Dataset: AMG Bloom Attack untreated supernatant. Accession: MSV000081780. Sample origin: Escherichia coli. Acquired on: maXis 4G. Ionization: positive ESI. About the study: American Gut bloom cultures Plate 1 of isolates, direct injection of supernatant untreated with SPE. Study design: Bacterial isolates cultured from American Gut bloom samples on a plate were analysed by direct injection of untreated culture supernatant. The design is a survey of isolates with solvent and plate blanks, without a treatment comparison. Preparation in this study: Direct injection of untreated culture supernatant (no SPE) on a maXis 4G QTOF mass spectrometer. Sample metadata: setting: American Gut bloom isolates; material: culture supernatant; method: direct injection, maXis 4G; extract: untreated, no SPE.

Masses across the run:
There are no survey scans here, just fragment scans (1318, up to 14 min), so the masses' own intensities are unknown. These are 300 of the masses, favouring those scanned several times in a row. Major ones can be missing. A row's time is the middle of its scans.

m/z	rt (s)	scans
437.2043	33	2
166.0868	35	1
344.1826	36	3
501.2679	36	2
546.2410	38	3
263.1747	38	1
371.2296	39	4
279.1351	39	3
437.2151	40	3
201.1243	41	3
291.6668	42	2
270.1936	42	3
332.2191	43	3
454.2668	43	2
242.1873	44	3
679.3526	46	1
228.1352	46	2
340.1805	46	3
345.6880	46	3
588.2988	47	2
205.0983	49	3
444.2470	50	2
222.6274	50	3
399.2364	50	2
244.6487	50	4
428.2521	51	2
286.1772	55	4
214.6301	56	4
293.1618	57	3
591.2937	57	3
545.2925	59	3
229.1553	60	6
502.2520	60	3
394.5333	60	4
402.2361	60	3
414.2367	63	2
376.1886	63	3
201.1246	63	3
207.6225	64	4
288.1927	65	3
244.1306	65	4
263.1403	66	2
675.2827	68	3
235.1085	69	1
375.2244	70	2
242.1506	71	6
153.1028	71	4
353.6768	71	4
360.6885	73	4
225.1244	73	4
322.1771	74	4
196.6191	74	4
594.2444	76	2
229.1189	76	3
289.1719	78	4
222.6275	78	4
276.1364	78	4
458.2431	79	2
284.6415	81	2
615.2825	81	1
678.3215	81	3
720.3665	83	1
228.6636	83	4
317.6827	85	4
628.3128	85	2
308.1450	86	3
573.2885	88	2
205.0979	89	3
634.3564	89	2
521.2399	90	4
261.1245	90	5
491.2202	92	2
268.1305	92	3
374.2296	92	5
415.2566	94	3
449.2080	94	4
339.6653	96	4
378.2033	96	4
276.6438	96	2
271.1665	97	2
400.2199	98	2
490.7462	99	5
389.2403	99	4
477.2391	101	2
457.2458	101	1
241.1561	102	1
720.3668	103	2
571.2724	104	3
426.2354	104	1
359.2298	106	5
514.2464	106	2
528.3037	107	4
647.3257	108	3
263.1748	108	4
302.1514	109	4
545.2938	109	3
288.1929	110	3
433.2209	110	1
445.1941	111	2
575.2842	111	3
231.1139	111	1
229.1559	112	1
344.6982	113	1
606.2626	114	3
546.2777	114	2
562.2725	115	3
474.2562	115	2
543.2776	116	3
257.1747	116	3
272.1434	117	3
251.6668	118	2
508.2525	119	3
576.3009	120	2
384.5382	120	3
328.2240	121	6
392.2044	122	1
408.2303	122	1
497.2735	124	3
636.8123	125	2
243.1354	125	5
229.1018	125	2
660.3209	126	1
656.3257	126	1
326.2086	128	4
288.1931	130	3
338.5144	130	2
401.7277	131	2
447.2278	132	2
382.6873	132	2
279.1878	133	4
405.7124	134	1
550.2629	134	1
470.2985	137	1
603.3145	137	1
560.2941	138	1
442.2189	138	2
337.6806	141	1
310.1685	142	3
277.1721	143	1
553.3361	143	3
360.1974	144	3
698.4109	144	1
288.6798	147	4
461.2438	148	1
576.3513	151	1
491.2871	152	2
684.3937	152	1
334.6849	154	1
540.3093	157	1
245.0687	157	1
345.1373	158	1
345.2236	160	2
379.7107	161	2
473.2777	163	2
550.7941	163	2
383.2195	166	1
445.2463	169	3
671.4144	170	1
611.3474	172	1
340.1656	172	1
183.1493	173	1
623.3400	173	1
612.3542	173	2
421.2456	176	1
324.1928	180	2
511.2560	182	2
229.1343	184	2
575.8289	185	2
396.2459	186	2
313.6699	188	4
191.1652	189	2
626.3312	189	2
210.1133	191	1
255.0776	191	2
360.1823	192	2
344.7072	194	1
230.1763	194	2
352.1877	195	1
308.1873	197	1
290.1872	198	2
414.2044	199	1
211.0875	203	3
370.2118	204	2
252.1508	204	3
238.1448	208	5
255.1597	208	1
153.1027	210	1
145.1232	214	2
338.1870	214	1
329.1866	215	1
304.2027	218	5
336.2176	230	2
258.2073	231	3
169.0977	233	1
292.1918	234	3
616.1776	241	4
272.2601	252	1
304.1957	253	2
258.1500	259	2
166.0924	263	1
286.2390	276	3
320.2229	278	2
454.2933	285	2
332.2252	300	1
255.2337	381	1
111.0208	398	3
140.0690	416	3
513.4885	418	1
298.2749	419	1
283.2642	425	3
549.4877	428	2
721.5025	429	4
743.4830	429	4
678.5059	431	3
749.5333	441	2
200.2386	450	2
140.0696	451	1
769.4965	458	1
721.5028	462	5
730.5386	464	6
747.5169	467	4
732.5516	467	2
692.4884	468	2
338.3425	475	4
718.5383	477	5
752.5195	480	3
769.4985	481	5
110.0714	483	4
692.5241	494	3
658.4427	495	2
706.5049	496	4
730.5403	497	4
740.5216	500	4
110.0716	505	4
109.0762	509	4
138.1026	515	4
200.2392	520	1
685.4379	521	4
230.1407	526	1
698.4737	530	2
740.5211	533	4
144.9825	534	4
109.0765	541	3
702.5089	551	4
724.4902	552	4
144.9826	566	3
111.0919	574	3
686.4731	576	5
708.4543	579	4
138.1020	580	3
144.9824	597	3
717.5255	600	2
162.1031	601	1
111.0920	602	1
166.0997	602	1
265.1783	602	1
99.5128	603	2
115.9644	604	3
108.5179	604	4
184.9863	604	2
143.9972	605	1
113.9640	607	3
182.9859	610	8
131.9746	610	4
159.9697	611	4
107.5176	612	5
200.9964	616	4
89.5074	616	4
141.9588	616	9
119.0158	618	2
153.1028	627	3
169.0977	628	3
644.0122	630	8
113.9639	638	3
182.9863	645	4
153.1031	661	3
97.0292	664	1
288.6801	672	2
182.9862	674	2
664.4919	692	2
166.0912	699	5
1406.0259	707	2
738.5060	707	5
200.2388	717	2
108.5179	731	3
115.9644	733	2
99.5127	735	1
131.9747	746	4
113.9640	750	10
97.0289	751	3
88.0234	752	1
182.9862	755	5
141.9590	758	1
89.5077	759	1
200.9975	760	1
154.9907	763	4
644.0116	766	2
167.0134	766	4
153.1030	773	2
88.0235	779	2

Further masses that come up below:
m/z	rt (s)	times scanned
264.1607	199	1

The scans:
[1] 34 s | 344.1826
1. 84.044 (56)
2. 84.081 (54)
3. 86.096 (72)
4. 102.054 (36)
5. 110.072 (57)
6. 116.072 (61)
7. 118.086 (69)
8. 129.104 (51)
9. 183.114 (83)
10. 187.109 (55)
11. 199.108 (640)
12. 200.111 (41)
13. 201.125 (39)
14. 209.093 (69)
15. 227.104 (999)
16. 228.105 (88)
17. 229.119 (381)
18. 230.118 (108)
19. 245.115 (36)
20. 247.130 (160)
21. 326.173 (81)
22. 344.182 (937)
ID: Tentatively Pro-Glu-Val, CC(C)C(NC(=O)C(CCC(=O)O)NC(=O)C1CCCN1)C(=O)O or a related isomer (C15H25N3O6, [M+H]+).
Peak assignments: 344.182 C15H26N3O6+ precursor; 326.173 C15H24N3O5+ (loss of H2O); 247.130 C10H19N2O5+ (loss of C5H7NO); 230.118 C14H16NO2+; 229.119 C10H17N2O4+ (loss of C5H9NO2); 227.104 C10H15N2O4+ (loss of C5H11NO2); 209.093 C10H13N2O3+ (loss of C5H13NO3); 199.108 C9H15N2O3+ (loss of C6H11NO3); 187.109 C8H15N2O3+ (loss of C7H11NO3); 118.086 C5H12NO2+; 110.072 C5H8N3+; 86.096 C5H12N+; 84.081 C5H10N+; 84.044 C4H6NO+

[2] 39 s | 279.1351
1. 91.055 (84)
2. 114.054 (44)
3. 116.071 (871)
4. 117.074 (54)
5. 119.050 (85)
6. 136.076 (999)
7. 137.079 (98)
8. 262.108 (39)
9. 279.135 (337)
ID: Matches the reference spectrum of tyrosyl-proline. Formula C14H18N2O4, ion [M+H]+, structure NC(Cc1ccc(O)cc1)C(=O)N1CCCC1C(=O)O.
Peak assignments: 279.135 C14H19N2O4+ precursor; 262.108 C14H16NO4+ (loss of NH3); 136.076 C8H10NO+ tyrosine immonium; 119.050 C8H7O+ (loss of C6H12N2O3); 116.071 C5H10NO2+ (loss of C9H9NO2); 114.054 C5H8NO2+ (loss of C9H11NO2); 91.055 C7H7+ benzyl/tropylium

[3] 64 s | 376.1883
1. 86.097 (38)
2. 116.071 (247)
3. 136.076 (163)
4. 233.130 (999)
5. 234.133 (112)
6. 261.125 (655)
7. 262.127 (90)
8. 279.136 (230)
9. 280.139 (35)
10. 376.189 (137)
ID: Likely Pro-Tyr-Pro, O=C(NC(Cc1ccc(O)cc1)C(=O)N1CCCC1C(=O)O)C1CCCN1 or a close isomer (C19H25N3O5, [M+H]+).
Peak assignments: 376.189 C19H26N3O5+ precursor; 279.136 C14H19N2O4+ (loss of C5H7NO); 261.125 C14H17N2O3+ (loss of C5H9NO2); 233.130 C13H17N2O2+ (loss of C6H9NO3); 136.076 C8H10NO+; 116.071 C5H10NO2+

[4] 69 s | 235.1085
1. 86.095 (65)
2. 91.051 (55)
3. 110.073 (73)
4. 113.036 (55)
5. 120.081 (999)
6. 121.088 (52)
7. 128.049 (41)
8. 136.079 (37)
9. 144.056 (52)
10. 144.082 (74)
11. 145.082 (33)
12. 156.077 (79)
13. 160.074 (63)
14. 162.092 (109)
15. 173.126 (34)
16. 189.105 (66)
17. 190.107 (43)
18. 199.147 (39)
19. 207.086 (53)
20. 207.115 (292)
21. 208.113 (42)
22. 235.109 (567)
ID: Tentatively CYCLO(-PHE-SER), O=C1NC(Cc2ccccc2)C(=O)NC1CO or a related isomer (C12H14N2O3, [M+H]+). A better scan would help confirm this.
Peak assignments: 235.109 C12H15N2O3+ precursor; 162.092 C10H12NO+ (loss of C2H3NO2); 128.049 C9H6N+ (loss of C3H9NO3); 120.081 C8H10N+ (loss of C4H5NO3); 91.051 C2H7N2O2+ (loss of C10H8O)

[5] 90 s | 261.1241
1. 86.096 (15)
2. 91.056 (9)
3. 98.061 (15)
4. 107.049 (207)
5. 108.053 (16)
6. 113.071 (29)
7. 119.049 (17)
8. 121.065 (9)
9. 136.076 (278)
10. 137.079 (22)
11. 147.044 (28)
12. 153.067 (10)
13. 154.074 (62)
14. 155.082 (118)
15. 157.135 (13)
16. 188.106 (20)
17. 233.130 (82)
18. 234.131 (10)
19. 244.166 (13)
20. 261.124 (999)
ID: C14H16N2O3, [M+H]+: cyclo(tyrosyl-prolyl) or an isomer (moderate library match). C1(=O)C(Cc2ccc(O)cc2)N=C(O)C2CCCN12.
Peak assignments: 261.124 C14H17N2O3+ precursor; 233.130 C13H17N2O2+ (loss of CO); 188.106 C12H14NO+ (loss of C2H3NO2); 155.082 C7H11N2O2+ (loss of C7H6O); 154.074 C7H10N2O2+•; 147.044 C9H7O2+ (loss of C5H10N2O); 136.076 C8H10NO+ (loss of C6H7NO2); 119.049 C8H7O+ (loss of C6H10N2O2); 113.071 C5H9N2O+ (loss of C9H8O2); 107.049 C7H7O+ (loss of C7H10N2O2); 98.061 C5H8NO+ (loss of C9H9NO2)

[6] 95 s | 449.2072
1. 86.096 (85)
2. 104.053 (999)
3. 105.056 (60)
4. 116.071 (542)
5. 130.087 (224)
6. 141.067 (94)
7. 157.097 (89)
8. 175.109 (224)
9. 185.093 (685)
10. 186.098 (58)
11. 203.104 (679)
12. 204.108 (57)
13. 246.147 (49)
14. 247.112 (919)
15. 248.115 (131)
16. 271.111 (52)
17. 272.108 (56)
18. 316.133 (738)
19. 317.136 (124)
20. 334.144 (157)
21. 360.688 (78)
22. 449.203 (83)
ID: Likely CSCCC(NC(=O)C(NC(=O)C(N)C(C)O)C(C)O)C(=O)N1CCCC1C(=O)O or a close isomer (C18H32N4O7S, [M+H]+).
Peak assignments: 449.203 C18H33N4O7S+ precursor; 334.144 C13H24N3O5S+ (loss of C5H9NO2); 316.133 C13H22N3O4S+ (loss of C5H11NO3); 271.111 C12H19N2O3S+ (loss of C6H14N2O4); 247.112 C10H19N2O3S+; 203.104 C8H15N2O4+; 185.093 C8H13N2O3+; 175.109 C7H15N2O3+; 157.097 C7H13N2O2+; 141.067 C6H9N2O2+; 130.087 C6H12NO2+; 116.071 C5H10NO2+; 104.053 C4H10NS+; 86.096 C5H12N+

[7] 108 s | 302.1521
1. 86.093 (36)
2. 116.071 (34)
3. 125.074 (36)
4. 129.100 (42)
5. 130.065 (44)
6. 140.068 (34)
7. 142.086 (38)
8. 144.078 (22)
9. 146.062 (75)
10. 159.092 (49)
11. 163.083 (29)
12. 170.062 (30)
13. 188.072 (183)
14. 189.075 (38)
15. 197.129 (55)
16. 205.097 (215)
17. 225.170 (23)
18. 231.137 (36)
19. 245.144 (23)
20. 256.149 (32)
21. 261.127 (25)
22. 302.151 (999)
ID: Likely prolyltryptophan, O=C(O)C(Cc1c[nH]c2ccccc12)NC(=O)C1CCCN1 or a close isomer (C16H19N3O3, [M+H]+). A better scan would help confirm this.
Peak assignments: 302.151 C16H20N3O3+ precursor; 205.097 C11H13N2O2+ (loss of C5H7NO); 197.129 C10H17N2O2+ (loss of C6H3NO); 188.072 C11H10NO2+ (loss of C5H10N2O); 159.092 C10H11N2+ (loss of C6H9NO3); 142.086 C7H12NO2+ (loss of C9H8N2O); 130.065 C9H8N+ (loss of C7H12N2O3); 116.071 C5H10NO2+ (loss of C11H10N2O)

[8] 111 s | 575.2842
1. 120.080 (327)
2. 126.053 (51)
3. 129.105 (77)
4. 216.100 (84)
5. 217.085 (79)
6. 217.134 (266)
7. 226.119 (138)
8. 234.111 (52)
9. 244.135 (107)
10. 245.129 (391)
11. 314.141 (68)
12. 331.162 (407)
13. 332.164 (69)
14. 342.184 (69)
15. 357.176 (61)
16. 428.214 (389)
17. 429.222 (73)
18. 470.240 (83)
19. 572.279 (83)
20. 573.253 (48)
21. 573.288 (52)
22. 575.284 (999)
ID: Likely NC(=O)CCC(NC(=O)C1CCCN1C(=O)C1CCCN1C(=O)C(N)Cc1ccccc1)C(=O)NC(CO)C(=O)O or a close isomer (C27H38N6O8, [M+H]+).
Peak assignments: 575.284 C27H39N6O8+ precursor; 470.240 C24H32N5O5+ (loss of C3H7NO3); 428.214 C18H30N5O7+ (loss of C9H9NO); 357.176 C15H25N4O6+; 331.162 C13H23N4O6+; 245.129 C14H17N2O2+; 226.119 C10H16N3O3+; 217.134 C13H17N2O+; 126.053 C4H6N4O+•; 120.080 C8H10N+

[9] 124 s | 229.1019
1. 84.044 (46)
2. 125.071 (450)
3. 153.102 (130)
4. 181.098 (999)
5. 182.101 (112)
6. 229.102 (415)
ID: Tentatively cyclo(methionylpropyl), CSCCC1NC(=O)C2CCCN2C1=O or a related isomer (C10H16N2O2S, [M+H]+).
Peak assignments: 229.102 C10H17N2O2S+ precursor; 181.098 C9H13N2O2+ (loss of CH4S); 153.102 C8H13N2O+ (loss of C2H4OS); 125.071 C6H9N2O+ (loss of C4H8OS); 84.044 C4H6NO+ (loss of C6H11NOS)

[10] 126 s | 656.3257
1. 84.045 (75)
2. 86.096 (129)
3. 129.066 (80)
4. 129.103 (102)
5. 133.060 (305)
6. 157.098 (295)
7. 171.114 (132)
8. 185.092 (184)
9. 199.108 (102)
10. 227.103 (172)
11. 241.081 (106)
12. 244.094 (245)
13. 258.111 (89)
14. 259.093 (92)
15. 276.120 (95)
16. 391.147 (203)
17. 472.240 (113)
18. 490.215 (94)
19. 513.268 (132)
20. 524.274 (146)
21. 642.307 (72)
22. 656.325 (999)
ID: Tentatively CCC(C)C(NC(=O)C(CCC(=O)O)NC(=O)C1CCCN1C(=O)C1CCCN1C(=O)C(N)CO)C(=O)NC(CC(N)=O)C(=O)O or a related isomer (C28H45N7O11, [M+H]+).
Peak assignments: 656.325 C28H46N7O11+ precursor; 642.307 C27H44N7O11+ (loss of CH2); 524.274 C24H38N5O8+ (loss of C4H8N2O3); 490.215 C19H32N5O10+ (loss of C9H14N2O); 472.240 C20H34N5O8+ (loss of C8H12N2O3); 391.147 C14H23N4O9+; 258.111 C11H12N7O+; 199.108 C9H15N2O3+; 185.092 C8H13N2O3+; 157.098 C7H13N2O2+; 133.060 C4H9N2O3+; 129.103 C6H13N2O+; 129.066 C5H9N2O2+; 86.096 C5H12N+; 84.045 C4H6NO+
Chance of each structure for C28H45N7O11 [M+H]+: CCC(C)C(NC(=O)C(CCC(=O)O)NC(=O)C1CCCN1C(=O)C1CCCN1C(=O)C(N)CO)C(=O)NC(CC(N)=O)C(=O)O: 26%; not listed: 74%

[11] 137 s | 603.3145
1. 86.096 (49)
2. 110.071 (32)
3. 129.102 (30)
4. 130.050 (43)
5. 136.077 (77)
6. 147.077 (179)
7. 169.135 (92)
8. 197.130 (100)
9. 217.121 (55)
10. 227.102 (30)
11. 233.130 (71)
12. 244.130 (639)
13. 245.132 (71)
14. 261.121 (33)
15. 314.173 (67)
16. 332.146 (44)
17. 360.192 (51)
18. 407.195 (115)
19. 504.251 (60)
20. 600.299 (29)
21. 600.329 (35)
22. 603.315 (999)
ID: Likely CC(C)C(N)C(=O)N1CCCC1C(=O)NC(Cc1ccc(O)cc1)C(=O)N1CCCC1C(=O)NC(CCC(N)=O)C(=O)O or a close isomer (C29H42N6O8, [M+H]+).
Peak assignments: 360.192 C19H26N3O4+; 332.146 C13H22N3O7+; 244.130 C10H18N3O4+; 227.102 C10H15N2O4+; 217.121 C10H13N6+; 197.130 C10H17N2O2+; 147.077 C5H11N2O3+; 130.050 C5H8NO3+; 129.102 C6H13N2O+; 110.071 C5H8N3+; 86.096 C5H12N+

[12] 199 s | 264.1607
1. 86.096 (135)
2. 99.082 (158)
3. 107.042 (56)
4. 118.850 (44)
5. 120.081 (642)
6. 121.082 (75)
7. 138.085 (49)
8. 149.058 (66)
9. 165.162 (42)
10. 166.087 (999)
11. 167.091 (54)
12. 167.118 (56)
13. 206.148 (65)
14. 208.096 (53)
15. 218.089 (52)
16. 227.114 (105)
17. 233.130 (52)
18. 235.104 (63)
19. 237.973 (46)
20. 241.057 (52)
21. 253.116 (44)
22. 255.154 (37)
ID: Tentatively Phe-C6:0, CCCCCC(=O)NC(Cc1ccccc1)C(=O)O or a related isomer (C15H21NO3, [M+H]+). A better scan would help confirm this.
Peak assignments: 166.087 C9H12NO2+ (loss of C6H10O); 120.081 C8H10N+ (loss of C7H12O3); 86.096 C5H12N+ (loss of C10H10O3)
Chance of each structure for C15H21NO3 [M+H]+: Phe-C6:0, CCCCCC(=O)NC(Cc1ccccc1)C(=O)O: 38%; 2-(4-methylpentanoylamino)-3-phenylpropanoic acid, CC(C)CCC(=O)NC(Cc1ccccc1)C(=O)O: 19%; not listed: 43%

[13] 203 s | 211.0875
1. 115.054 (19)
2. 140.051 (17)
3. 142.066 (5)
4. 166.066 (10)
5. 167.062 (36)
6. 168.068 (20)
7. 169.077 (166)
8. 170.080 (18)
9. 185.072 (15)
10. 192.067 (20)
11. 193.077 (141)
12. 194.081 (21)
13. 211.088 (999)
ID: [M+H]+, C13H10N2O, CC(=O)c1nccc2c1[nH]c1ccccc12, 1-acetyl beta carboline [level 2].
Peak assignments: 211.088 C13H11N2O+ precursor; 193.077 C13H9N2+ (loss of H2O); 192.067 C13H8N2+•; 185.072 C11H9N2O+ (loss of C2H2); 169.077 C11H9N2+ (loss of C2H2O); 167.062 C11H7N2+ (loss of C2H4O); 166.066 C12H8N+ (loss of CH3NO)

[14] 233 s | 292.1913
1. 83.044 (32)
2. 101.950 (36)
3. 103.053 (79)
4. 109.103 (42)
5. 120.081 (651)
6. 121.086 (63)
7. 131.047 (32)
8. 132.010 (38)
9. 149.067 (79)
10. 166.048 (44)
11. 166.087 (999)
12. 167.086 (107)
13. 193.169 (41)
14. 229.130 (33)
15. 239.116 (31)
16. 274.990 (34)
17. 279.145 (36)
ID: Likely Phe-C8:0, CCCCCCCC(=O)NC(Cc1ccccc1)C(=O)O or a close isomer (C17H25NO3, [M+H]+). A better scan would help confirm this.
Peak assignments: 166.087 C9H12NO2+ (loss of C8H14O); 120.081 C8H10N+ (loss of C9H16O3); 103.053 C8H7+ (loss of C9H19NO3)
Chance of each structure for C17H25NO3 [M+H]+: Phe-C8:0, CCCCCCCC(=O)NC(Cc1ccccc1)C(=O)O: 47%; not listed: 53%

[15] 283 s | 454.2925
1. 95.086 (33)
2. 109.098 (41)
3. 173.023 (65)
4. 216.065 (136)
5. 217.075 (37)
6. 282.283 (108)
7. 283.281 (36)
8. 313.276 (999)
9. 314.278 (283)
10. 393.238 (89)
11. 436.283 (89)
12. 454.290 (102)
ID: Lipid: LPE 16:0 (C21H44NO7P, [M+H]+). The spectrum gives chain length, not branching or attachment site.
Peak assignments: 454.290 C21H45NO7P+ precursor; 436.283 C21H43NO6P+ (loss of H2O); 393.238 C19H38O6P+ (loss of C2H7NO); 313.276 C19H37O3+ (loss of C2H8NO4P)

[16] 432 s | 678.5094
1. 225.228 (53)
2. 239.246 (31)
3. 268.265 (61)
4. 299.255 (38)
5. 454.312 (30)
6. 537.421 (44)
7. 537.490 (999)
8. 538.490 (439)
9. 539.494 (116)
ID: phosphatidylethanolamine; PE 31:0; C36H72NO8P; [M+H]+.
Peak assignments: 537.490 C34H65O4+ (loss of C2H8NO4P); 268.265 C17H34NO+

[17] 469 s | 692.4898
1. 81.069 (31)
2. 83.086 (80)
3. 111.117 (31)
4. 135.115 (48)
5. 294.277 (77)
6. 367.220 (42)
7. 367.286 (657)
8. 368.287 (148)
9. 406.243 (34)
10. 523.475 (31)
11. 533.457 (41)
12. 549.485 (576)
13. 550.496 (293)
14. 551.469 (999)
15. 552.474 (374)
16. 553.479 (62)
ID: A weak lead: PE 31:1;O, C36H70NO9P, [M+H]+.
Peak assignments: 551.469 C34H63O5+ (loss of C2H8NO4P); 549.485 C35H65O4+ (loss of CH6NO5P); 533.457 C34H61O4+; 367.286 C22H39O4+; 294.277 C19H36NO+; 83.086 C6H11+

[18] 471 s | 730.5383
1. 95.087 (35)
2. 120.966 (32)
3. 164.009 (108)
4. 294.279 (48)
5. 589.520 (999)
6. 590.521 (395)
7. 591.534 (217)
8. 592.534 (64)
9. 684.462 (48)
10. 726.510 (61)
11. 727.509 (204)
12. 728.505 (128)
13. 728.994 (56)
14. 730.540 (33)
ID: Level 3: PE 35:2 | C40H76NO8P | [M+H]+.
Peak assignments: 730.540 C40H77NO8P+ precursor; 591.534 C38H71O4+ (loss of C2H6NO4P); 589.520 C38H69O4+ (loss of C2H8NO4P); 294.279 C19H36NO+

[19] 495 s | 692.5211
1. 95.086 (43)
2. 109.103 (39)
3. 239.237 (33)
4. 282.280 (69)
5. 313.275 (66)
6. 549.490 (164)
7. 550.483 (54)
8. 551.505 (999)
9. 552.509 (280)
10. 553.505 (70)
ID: PE 32:0, C37H74NO8P, [M+H]+; phosphatidylethanolamine by its class-specific fragments.
Peak assignments: 551.505 C35H67O4+ (loss of C2H8NO4P); 550.483 C34H64NO4+; 549.490 C35H65O4+; 313.275 C19H37O3+; 282.280 C18H36NO+; 95.086 C7H11+

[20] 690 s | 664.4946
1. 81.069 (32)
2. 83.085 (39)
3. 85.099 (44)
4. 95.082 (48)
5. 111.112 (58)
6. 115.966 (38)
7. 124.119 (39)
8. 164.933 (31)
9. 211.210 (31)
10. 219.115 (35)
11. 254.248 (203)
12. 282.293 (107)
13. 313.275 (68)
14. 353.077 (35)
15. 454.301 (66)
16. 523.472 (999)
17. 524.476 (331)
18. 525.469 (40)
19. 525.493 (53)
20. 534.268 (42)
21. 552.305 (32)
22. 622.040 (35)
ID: Level 3: PE 30:0 | C35H70NO8P | [M+H]+. Sum composition; the individual chains are not resolved.
Peak assignments: 523.472 C33H63O4+ (loss of C2H8NO4P); 313.275 C19H37O3+; 254.248 C16H32NO+

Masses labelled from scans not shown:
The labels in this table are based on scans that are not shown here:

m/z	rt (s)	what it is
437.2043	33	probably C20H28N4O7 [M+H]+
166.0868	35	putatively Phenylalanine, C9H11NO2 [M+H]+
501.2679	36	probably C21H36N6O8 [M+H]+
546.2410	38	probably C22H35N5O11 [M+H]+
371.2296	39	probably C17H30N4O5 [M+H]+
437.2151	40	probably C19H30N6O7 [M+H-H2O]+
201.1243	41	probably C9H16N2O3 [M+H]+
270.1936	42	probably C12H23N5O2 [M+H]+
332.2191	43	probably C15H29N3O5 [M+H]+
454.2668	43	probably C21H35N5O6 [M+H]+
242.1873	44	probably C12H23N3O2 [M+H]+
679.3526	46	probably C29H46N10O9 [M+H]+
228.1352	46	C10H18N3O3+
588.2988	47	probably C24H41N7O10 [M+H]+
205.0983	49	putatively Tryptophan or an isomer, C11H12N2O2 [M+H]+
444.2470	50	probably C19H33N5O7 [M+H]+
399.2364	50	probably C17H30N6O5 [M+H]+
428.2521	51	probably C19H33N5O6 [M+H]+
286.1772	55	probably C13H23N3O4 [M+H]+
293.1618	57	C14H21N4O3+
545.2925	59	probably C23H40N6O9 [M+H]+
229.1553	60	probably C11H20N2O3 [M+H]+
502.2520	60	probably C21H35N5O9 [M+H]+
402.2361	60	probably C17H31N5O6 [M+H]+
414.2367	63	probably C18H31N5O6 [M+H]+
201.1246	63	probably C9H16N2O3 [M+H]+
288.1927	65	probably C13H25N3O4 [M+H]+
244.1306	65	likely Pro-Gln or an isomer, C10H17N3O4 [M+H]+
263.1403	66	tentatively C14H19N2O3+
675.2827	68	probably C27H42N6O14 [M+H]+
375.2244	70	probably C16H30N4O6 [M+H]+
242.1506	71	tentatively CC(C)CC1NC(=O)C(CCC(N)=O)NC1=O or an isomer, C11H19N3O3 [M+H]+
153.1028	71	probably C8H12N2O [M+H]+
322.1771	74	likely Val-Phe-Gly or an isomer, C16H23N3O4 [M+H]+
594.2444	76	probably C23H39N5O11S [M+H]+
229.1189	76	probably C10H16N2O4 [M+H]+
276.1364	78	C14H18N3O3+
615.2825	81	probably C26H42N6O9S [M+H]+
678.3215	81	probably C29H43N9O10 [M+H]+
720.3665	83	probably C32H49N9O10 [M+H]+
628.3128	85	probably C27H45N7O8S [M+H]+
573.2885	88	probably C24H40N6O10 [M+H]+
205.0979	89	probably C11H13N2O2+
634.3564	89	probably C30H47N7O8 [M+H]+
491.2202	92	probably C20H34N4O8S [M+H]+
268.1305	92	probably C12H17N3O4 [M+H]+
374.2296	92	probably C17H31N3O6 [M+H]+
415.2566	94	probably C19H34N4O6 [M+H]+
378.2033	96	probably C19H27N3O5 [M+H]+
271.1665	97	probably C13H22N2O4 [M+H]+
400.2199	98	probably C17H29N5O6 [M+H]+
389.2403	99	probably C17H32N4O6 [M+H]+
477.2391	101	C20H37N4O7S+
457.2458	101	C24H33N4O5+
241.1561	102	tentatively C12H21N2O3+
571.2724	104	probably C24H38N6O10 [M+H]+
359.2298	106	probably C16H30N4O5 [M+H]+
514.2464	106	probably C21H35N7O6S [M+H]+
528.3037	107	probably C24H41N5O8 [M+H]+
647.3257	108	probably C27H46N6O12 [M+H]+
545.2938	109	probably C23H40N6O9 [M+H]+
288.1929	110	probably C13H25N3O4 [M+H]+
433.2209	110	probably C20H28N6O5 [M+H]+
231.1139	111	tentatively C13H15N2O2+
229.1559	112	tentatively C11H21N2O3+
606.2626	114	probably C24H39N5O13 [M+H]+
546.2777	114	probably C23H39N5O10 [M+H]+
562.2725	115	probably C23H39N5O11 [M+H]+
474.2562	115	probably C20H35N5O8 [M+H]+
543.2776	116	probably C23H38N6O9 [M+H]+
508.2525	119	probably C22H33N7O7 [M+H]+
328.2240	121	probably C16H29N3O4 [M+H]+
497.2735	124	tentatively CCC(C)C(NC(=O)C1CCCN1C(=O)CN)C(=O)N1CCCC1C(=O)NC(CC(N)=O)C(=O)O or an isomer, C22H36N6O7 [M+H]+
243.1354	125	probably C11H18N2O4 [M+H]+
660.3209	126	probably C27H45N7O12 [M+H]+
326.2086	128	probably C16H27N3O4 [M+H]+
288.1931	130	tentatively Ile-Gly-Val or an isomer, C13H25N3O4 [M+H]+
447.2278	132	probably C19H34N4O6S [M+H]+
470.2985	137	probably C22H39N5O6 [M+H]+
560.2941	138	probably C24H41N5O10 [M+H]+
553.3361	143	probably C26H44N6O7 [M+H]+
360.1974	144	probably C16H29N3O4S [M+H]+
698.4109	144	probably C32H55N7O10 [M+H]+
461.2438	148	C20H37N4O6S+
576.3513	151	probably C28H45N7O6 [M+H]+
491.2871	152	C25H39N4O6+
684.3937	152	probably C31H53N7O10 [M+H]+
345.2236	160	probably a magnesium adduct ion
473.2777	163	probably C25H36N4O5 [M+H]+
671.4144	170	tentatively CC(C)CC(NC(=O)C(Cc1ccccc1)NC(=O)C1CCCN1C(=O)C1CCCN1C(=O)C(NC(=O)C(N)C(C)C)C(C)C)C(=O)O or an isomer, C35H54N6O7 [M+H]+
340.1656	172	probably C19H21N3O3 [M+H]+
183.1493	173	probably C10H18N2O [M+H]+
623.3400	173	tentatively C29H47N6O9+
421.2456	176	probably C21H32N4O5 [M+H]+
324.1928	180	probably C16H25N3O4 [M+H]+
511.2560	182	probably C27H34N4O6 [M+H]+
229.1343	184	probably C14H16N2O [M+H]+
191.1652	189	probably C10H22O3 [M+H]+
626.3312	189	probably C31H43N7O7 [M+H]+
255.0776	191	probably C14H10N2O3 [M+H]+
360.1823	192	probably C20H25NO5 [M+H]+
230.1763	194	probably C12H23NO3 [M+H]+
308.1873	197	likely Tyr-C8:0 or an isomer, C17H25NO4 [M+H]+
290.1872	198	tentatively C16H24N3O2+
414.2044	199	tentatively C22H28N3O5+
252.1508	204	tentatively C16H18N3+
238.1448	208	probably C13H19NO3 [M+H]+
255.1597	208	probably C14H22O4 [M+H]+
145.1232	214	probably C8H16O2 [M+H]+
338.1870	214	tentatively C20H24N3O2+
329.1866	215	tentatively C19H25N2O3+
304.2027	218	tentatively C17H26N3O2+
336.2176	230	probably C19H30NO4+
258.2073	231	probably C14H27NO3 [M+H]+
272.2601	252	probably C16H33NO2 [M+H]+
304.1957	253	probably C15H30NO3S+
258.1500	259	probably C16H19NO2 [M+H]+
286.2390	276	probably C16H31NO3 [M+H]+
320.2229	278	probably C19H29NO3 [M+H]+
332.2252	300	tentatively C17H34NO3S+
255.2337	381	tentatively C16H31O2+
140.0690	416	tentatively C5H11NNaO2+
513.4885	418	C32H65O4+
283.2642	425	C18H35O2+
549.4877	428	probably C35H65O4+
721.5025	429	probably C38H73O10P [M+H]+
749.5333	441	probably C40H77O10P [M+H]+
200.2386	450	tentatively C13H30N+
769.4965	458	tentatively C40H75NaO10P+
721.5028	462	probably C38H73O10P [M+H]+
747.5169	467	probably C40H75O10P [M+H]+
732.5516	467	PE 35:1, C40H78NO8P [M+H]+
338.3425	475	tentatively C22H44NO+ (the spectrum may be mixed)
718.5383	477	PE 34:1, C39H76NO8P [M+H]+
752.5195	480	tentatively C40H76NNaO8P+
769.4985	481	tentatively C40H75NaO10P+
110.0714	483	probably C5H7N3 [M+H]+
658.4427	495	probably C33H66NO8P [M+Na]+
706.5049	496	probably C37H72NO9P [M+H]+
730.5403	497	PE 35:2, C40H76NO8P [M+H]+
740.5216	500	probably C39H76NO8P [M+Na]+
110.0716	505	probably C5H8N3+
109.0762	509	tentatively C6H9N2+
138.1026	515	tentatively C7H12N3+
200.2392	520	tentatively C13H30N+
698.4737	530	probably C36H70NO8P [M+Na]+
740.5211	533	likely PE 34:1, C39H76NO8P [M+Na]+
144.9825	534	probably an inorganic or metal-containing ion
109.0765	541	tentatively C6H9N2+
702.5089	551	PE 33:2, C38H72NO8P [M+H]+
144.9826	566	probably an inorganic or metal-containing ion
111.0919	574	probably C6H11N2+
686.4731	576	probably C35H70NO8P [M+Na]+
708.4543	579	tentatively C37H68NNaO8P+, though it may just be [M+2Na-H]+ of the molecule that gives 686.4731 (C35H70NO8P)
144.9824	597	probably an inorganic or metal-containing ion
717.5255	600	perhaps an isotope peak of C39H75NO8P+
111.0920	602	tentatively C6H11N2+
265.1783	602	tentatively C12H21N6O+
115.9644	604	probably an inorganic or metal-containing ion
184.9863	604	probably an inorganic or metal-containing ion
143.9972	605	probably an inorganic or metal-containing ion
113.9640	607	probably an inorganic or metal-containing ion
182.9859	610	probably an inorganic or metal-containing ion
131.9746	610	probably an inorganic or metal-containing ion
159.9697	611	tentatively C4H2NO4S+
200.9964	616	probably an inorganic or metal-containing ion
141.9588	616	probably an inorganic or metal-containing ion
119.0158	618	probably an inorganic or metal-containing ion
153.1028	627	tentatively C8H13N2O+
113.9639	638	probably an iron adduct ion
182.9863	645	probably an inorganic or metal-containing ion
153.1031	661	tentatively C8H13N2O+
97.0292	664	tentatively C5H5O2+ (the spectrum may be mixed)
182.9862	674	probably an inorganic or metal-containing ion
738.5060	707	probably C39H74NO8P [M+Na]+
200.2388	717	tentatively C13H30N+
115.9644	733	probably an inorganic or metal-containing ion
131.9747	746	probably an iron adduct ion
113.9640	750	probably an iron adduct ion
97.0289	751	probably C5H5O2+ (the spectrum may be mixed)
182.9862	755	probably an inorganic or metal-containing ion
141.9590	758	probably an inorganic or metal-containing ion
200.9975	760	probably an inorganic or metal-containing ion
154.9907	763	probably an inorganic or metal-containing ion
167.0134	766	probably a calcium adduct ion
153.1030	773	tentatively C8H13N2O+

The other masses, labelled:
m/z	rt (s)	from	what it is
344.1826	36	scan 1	tentatively Pro-Glu-Val or an isomer, C15H25N3O6 [M+H]+
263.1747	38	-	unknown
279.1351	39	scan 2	putatively tyrosyl-proline, C14H18N2O4 [M+H]+
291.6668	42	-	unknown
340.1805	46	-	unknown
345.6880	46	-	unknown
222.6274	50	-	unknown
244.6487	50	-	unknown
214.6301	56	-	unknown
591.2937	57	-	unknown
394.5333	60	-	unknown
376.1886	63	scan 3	likely Pro-Tyr-Pro or an isomer, C19H25N3O5 [M+H]+
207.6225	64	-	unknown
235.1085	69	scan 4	tentatively CYCLO(-PHE-SER) or an isomer, C12H14N2O3 [M+H]+
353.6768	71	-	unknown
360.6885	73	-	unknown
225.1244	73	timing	probably [M+H-NH3]+ of the molecule that gives 242.1506 (tentatively CC(C)CC1NC(=O)C(CCC(N)=O)NC1=O or an isomer)
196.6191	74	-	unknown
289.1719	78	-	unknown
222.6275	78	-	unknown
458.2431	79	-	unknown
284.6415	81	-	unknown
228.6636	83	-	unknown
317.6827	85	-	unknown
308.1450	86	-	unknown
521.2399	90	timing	probably [2M+H]+ of the molecule that gives 261.1245 (tentatively cyclo(tyrosyl-prolyl) or an isomer)
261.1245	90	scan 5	tentatively cyclo(tyrosyl-prolyl) or an isomer, C14H16N2O3 [M+H]+
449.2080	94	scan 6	likely CSCCC(NC(=O)C(NC(=O)C(N)C(C)O)C(C)O)C(=O)N1CCCC1C(=O)O or an isomer, C18H32N4O7S [M+H]+
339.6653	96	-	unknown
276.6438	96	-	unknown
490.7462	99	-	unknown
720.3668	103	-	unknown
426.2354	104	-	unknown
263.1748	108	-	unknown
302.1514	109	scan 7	likely prolyltryptophan or an isomer, C16H19N3O3 [M+H]+
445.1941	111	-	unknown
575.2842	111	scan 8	likely NC(=O)CCC(NC(=O)C1CCCN1C(=O)C1CCCN1C(=O)C(N)Cc1ccccc1)C(=O)NC(CO)C(=O)O or an isomer, C27H38N6O8 [M+H]+
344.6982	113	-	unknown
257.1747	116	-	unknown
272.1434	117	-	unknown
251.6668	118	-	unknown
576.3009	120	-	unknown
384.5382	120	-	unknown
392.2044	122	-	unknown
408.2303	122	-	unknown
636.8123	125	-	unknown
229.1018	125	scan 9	tentatively cyclo(methionylpropyl) or an isomer, C10H16N2O2S [M+H]+
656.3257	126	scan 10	tentatively CCC(C)C(NC(=O)C(CCC(=O)O)NC(=O)C1CCCN1C(=O)C1CCCN1C(=O)C(N)CO)C(=O)NC(CC(N)=O)C(=O)O or an isomer, C28H45N7O11 [M+H]+
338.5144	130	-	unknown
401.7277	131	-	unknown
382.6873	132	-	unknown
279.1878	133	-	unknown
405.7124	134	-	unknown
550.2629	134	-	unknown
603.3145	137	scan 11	likely CC(C)C(N)C(=O)N1CCCC1C(=O)NC(Cc1ccc(O)cc1)C(=O)N1CCCC1C(=O)NC(CCC(N)=O)C(=O)O or an isomer, C29H42N6O8 [M+H]+
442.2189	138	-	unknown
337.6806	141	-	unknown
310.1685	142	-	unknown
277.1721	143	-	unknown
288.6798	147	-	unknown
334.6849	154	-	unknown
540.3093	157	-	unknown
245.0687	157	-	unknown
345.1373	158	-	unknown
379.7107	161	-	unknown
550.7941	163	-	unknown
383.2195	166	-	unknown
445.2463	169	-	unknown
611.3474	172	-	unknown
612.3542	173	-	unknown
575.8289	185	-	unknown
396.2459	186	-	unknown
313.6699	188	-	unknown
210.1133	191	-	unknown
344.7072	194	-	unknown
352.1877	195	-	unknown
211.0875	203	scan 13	putatively 1-acetyl beta carboline, C13H10N2O [M+H]+
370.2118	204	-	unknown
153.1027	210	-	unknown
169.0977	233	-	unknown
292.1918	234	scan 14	likely Phe-C8:0 or an isomer, C17H25NO3 [M+H]+
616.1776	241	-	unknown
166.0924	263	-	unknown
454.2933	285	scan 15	LPE 16:0, C21H44NO7P [M+H]+
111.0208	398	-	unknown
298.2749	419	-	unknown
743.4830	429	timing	probably [M+Na]+ of the molecule that gives 721.5025 (C38H73O10P)
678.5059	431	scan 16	PE 31:0, C36H72NO8P [M+H]+
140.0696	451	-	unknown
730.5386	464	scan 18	PE 35:2, C40H76NO8P [M+H]+
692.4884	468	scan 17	tentatively PE 31:1;O, C36H70NO9P [M+H]+
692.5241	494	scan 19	PE 32:0, C37H74NO8P [M+H]+
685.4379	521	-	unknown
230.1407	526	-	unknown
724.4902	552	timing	probably [M+Na]+ of the molecule that gives 702.5089 (PE 33:2)
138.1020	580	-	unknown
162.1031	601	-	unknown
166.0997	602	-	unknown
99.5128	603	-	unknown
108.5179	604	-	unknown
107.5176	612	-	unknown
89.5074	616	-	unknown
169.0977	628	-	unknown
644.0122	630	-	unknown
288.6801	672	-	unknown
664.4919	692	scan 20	PE 30:0, C35H70NO8P [M+H]+
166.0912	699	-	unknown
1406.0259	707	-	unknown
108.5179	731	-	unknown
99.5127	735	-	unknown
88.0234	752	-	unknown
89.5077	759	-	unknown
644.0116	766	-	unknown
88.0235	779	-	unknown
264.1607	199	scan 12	tentatively Phe-C6:0 or an isomer, C15H21NO3 [M+H]+

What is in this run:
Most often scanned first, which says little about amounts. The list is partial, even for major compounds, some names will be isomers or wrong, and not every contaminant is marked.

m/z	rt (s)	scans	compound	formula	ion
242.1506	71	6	tentatively CC(C)CC1NC(=O)C(CCC(N)=O)NC1=O or an isomer	C11H19N3O3	[M+H]+
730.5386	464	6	PE 35:2	C40H76NO8P	[M+H]+
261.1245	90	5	tentatively cyclo(tyrosyl-prolyl) or an isomer	C14H16N2O3	[M+H]+
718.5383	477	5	PE 34:1	C39H76NO8P	[M+H]+
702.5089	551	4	PE 33:2	C38H72NO8P	[M+H]+
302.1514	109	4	likely prolyltryptophan or an isomer	C16H19N3O3	[M+H]+
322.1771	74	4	likely Val-Phe-Gly or an isomer	C16H23N3O4	[M+H]+
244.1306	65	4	likely Pro-Gln or an isomer	C10H17N3O4	[M+H]+
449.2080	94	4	likely CSCCC(NC(=O)C(NC(=O)C(N)C(C)O)C(C)O)C(=O)N1CCCC1C(=O)O or an isomer	C18H32N4O7S	[M+H]+
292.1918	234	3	likely Phe-C8:0 or an isomer	C17H25NO3	[M+H]+
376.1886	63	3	likely Pro-Tyr-Pro or an isomer	C19H25N3O5	[M+H]+
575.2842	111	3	likely NC(=O)CCC(NC(=O)C1CCCN1C(=O)C1CCCN1C(=O)C(N)Cc1ccccc1)C(=O)NC(CO)C(=O)O or an isomer	C27H38N6O8	[M+H]+
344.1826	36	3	tentatively Pro-Glu-Val or an isomer	C15H25N3O6	[M+H]+
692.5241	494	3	PE 32:0	C37H74NO8P	[M+H]+
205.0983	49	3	putatively Tryptophan or an isomer	C11H12N2O2	[M+H]+
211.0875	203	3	putatively 1-acetyl beta carboline	C13H10N2O	[M+H]+
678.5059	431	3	PE 31:0	C36H72NO8P	[M+H]+
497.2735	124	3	tentatively CCC(C)C(NC(=O)C1CCCN1C(=O)CN)C(=O)N1CCCC1C(=O)NC(CC(N)=O)C(=O)O or an isomer	C22H36N6O7	[M+H]+
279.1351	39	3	putatively tyrosyl-proline	C14H18N2O4	[M+H]+
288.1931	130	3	tentatively Ile-Gly-Val or an isomer	C13H25N3O4	[M+H]+
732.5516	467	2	PE 35:1	C40H78NO8P	[M+H]+
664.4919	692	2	PE 30:0	C35H70NO8P	[M+H]+
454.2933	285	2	LPE 16:0	C21H44NO7P	[M+H]+
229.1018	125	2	tentatively cyclo(methionylpropyl) or an isomer	C10H16N2O2S	[M+H]+
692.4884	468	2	tentatively PE 31:1;O	C36H70NO9P	[M+H]+
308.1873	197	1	likely Tyr-C8:0 or an isomer	C17H25NO4	[M+H]+
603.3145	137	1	likely CC(C)C(N)C(=O)N1CCCC1C(=O)NC(Cc1ccc(O)cc1)C(=O)N1CCCC1C(=O)NC(CCC(N)=O)C(=O)O or an isomer	C29H42N6O8	[M+H]+
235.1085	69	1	tentatively CYCLO(-PHE-SER) or an isomer	C12H14N2O3	[M+H]+
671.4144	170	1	tentatively CC(C)CC(NC(=O)C(Cc1ccccc1)NC(=O)C1CCCN1C(=O)C1CCCN1C(=O)C(NC(=O)C(N)C(C)C)C(C)C)C(=O)O or an isomer	C35H54N6O7	[M+H]+
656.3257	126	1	tentatively CCC(C)C(NC(=O)C(CCC(=O)O)NC(=O)C1CCCN1C(=O)C1CCCN1C(=O)C(N)CO)C(=O)NC(CC(N)=O)C(=O)O or an isomer	C28H45N7O11	[M+H]+
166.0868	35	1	putatively Phenylalanine	C9H11NO2	[M+H]+
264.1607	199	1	tentatively Phe-C6:0 or an isomer	C15H21NO3	[M+H]+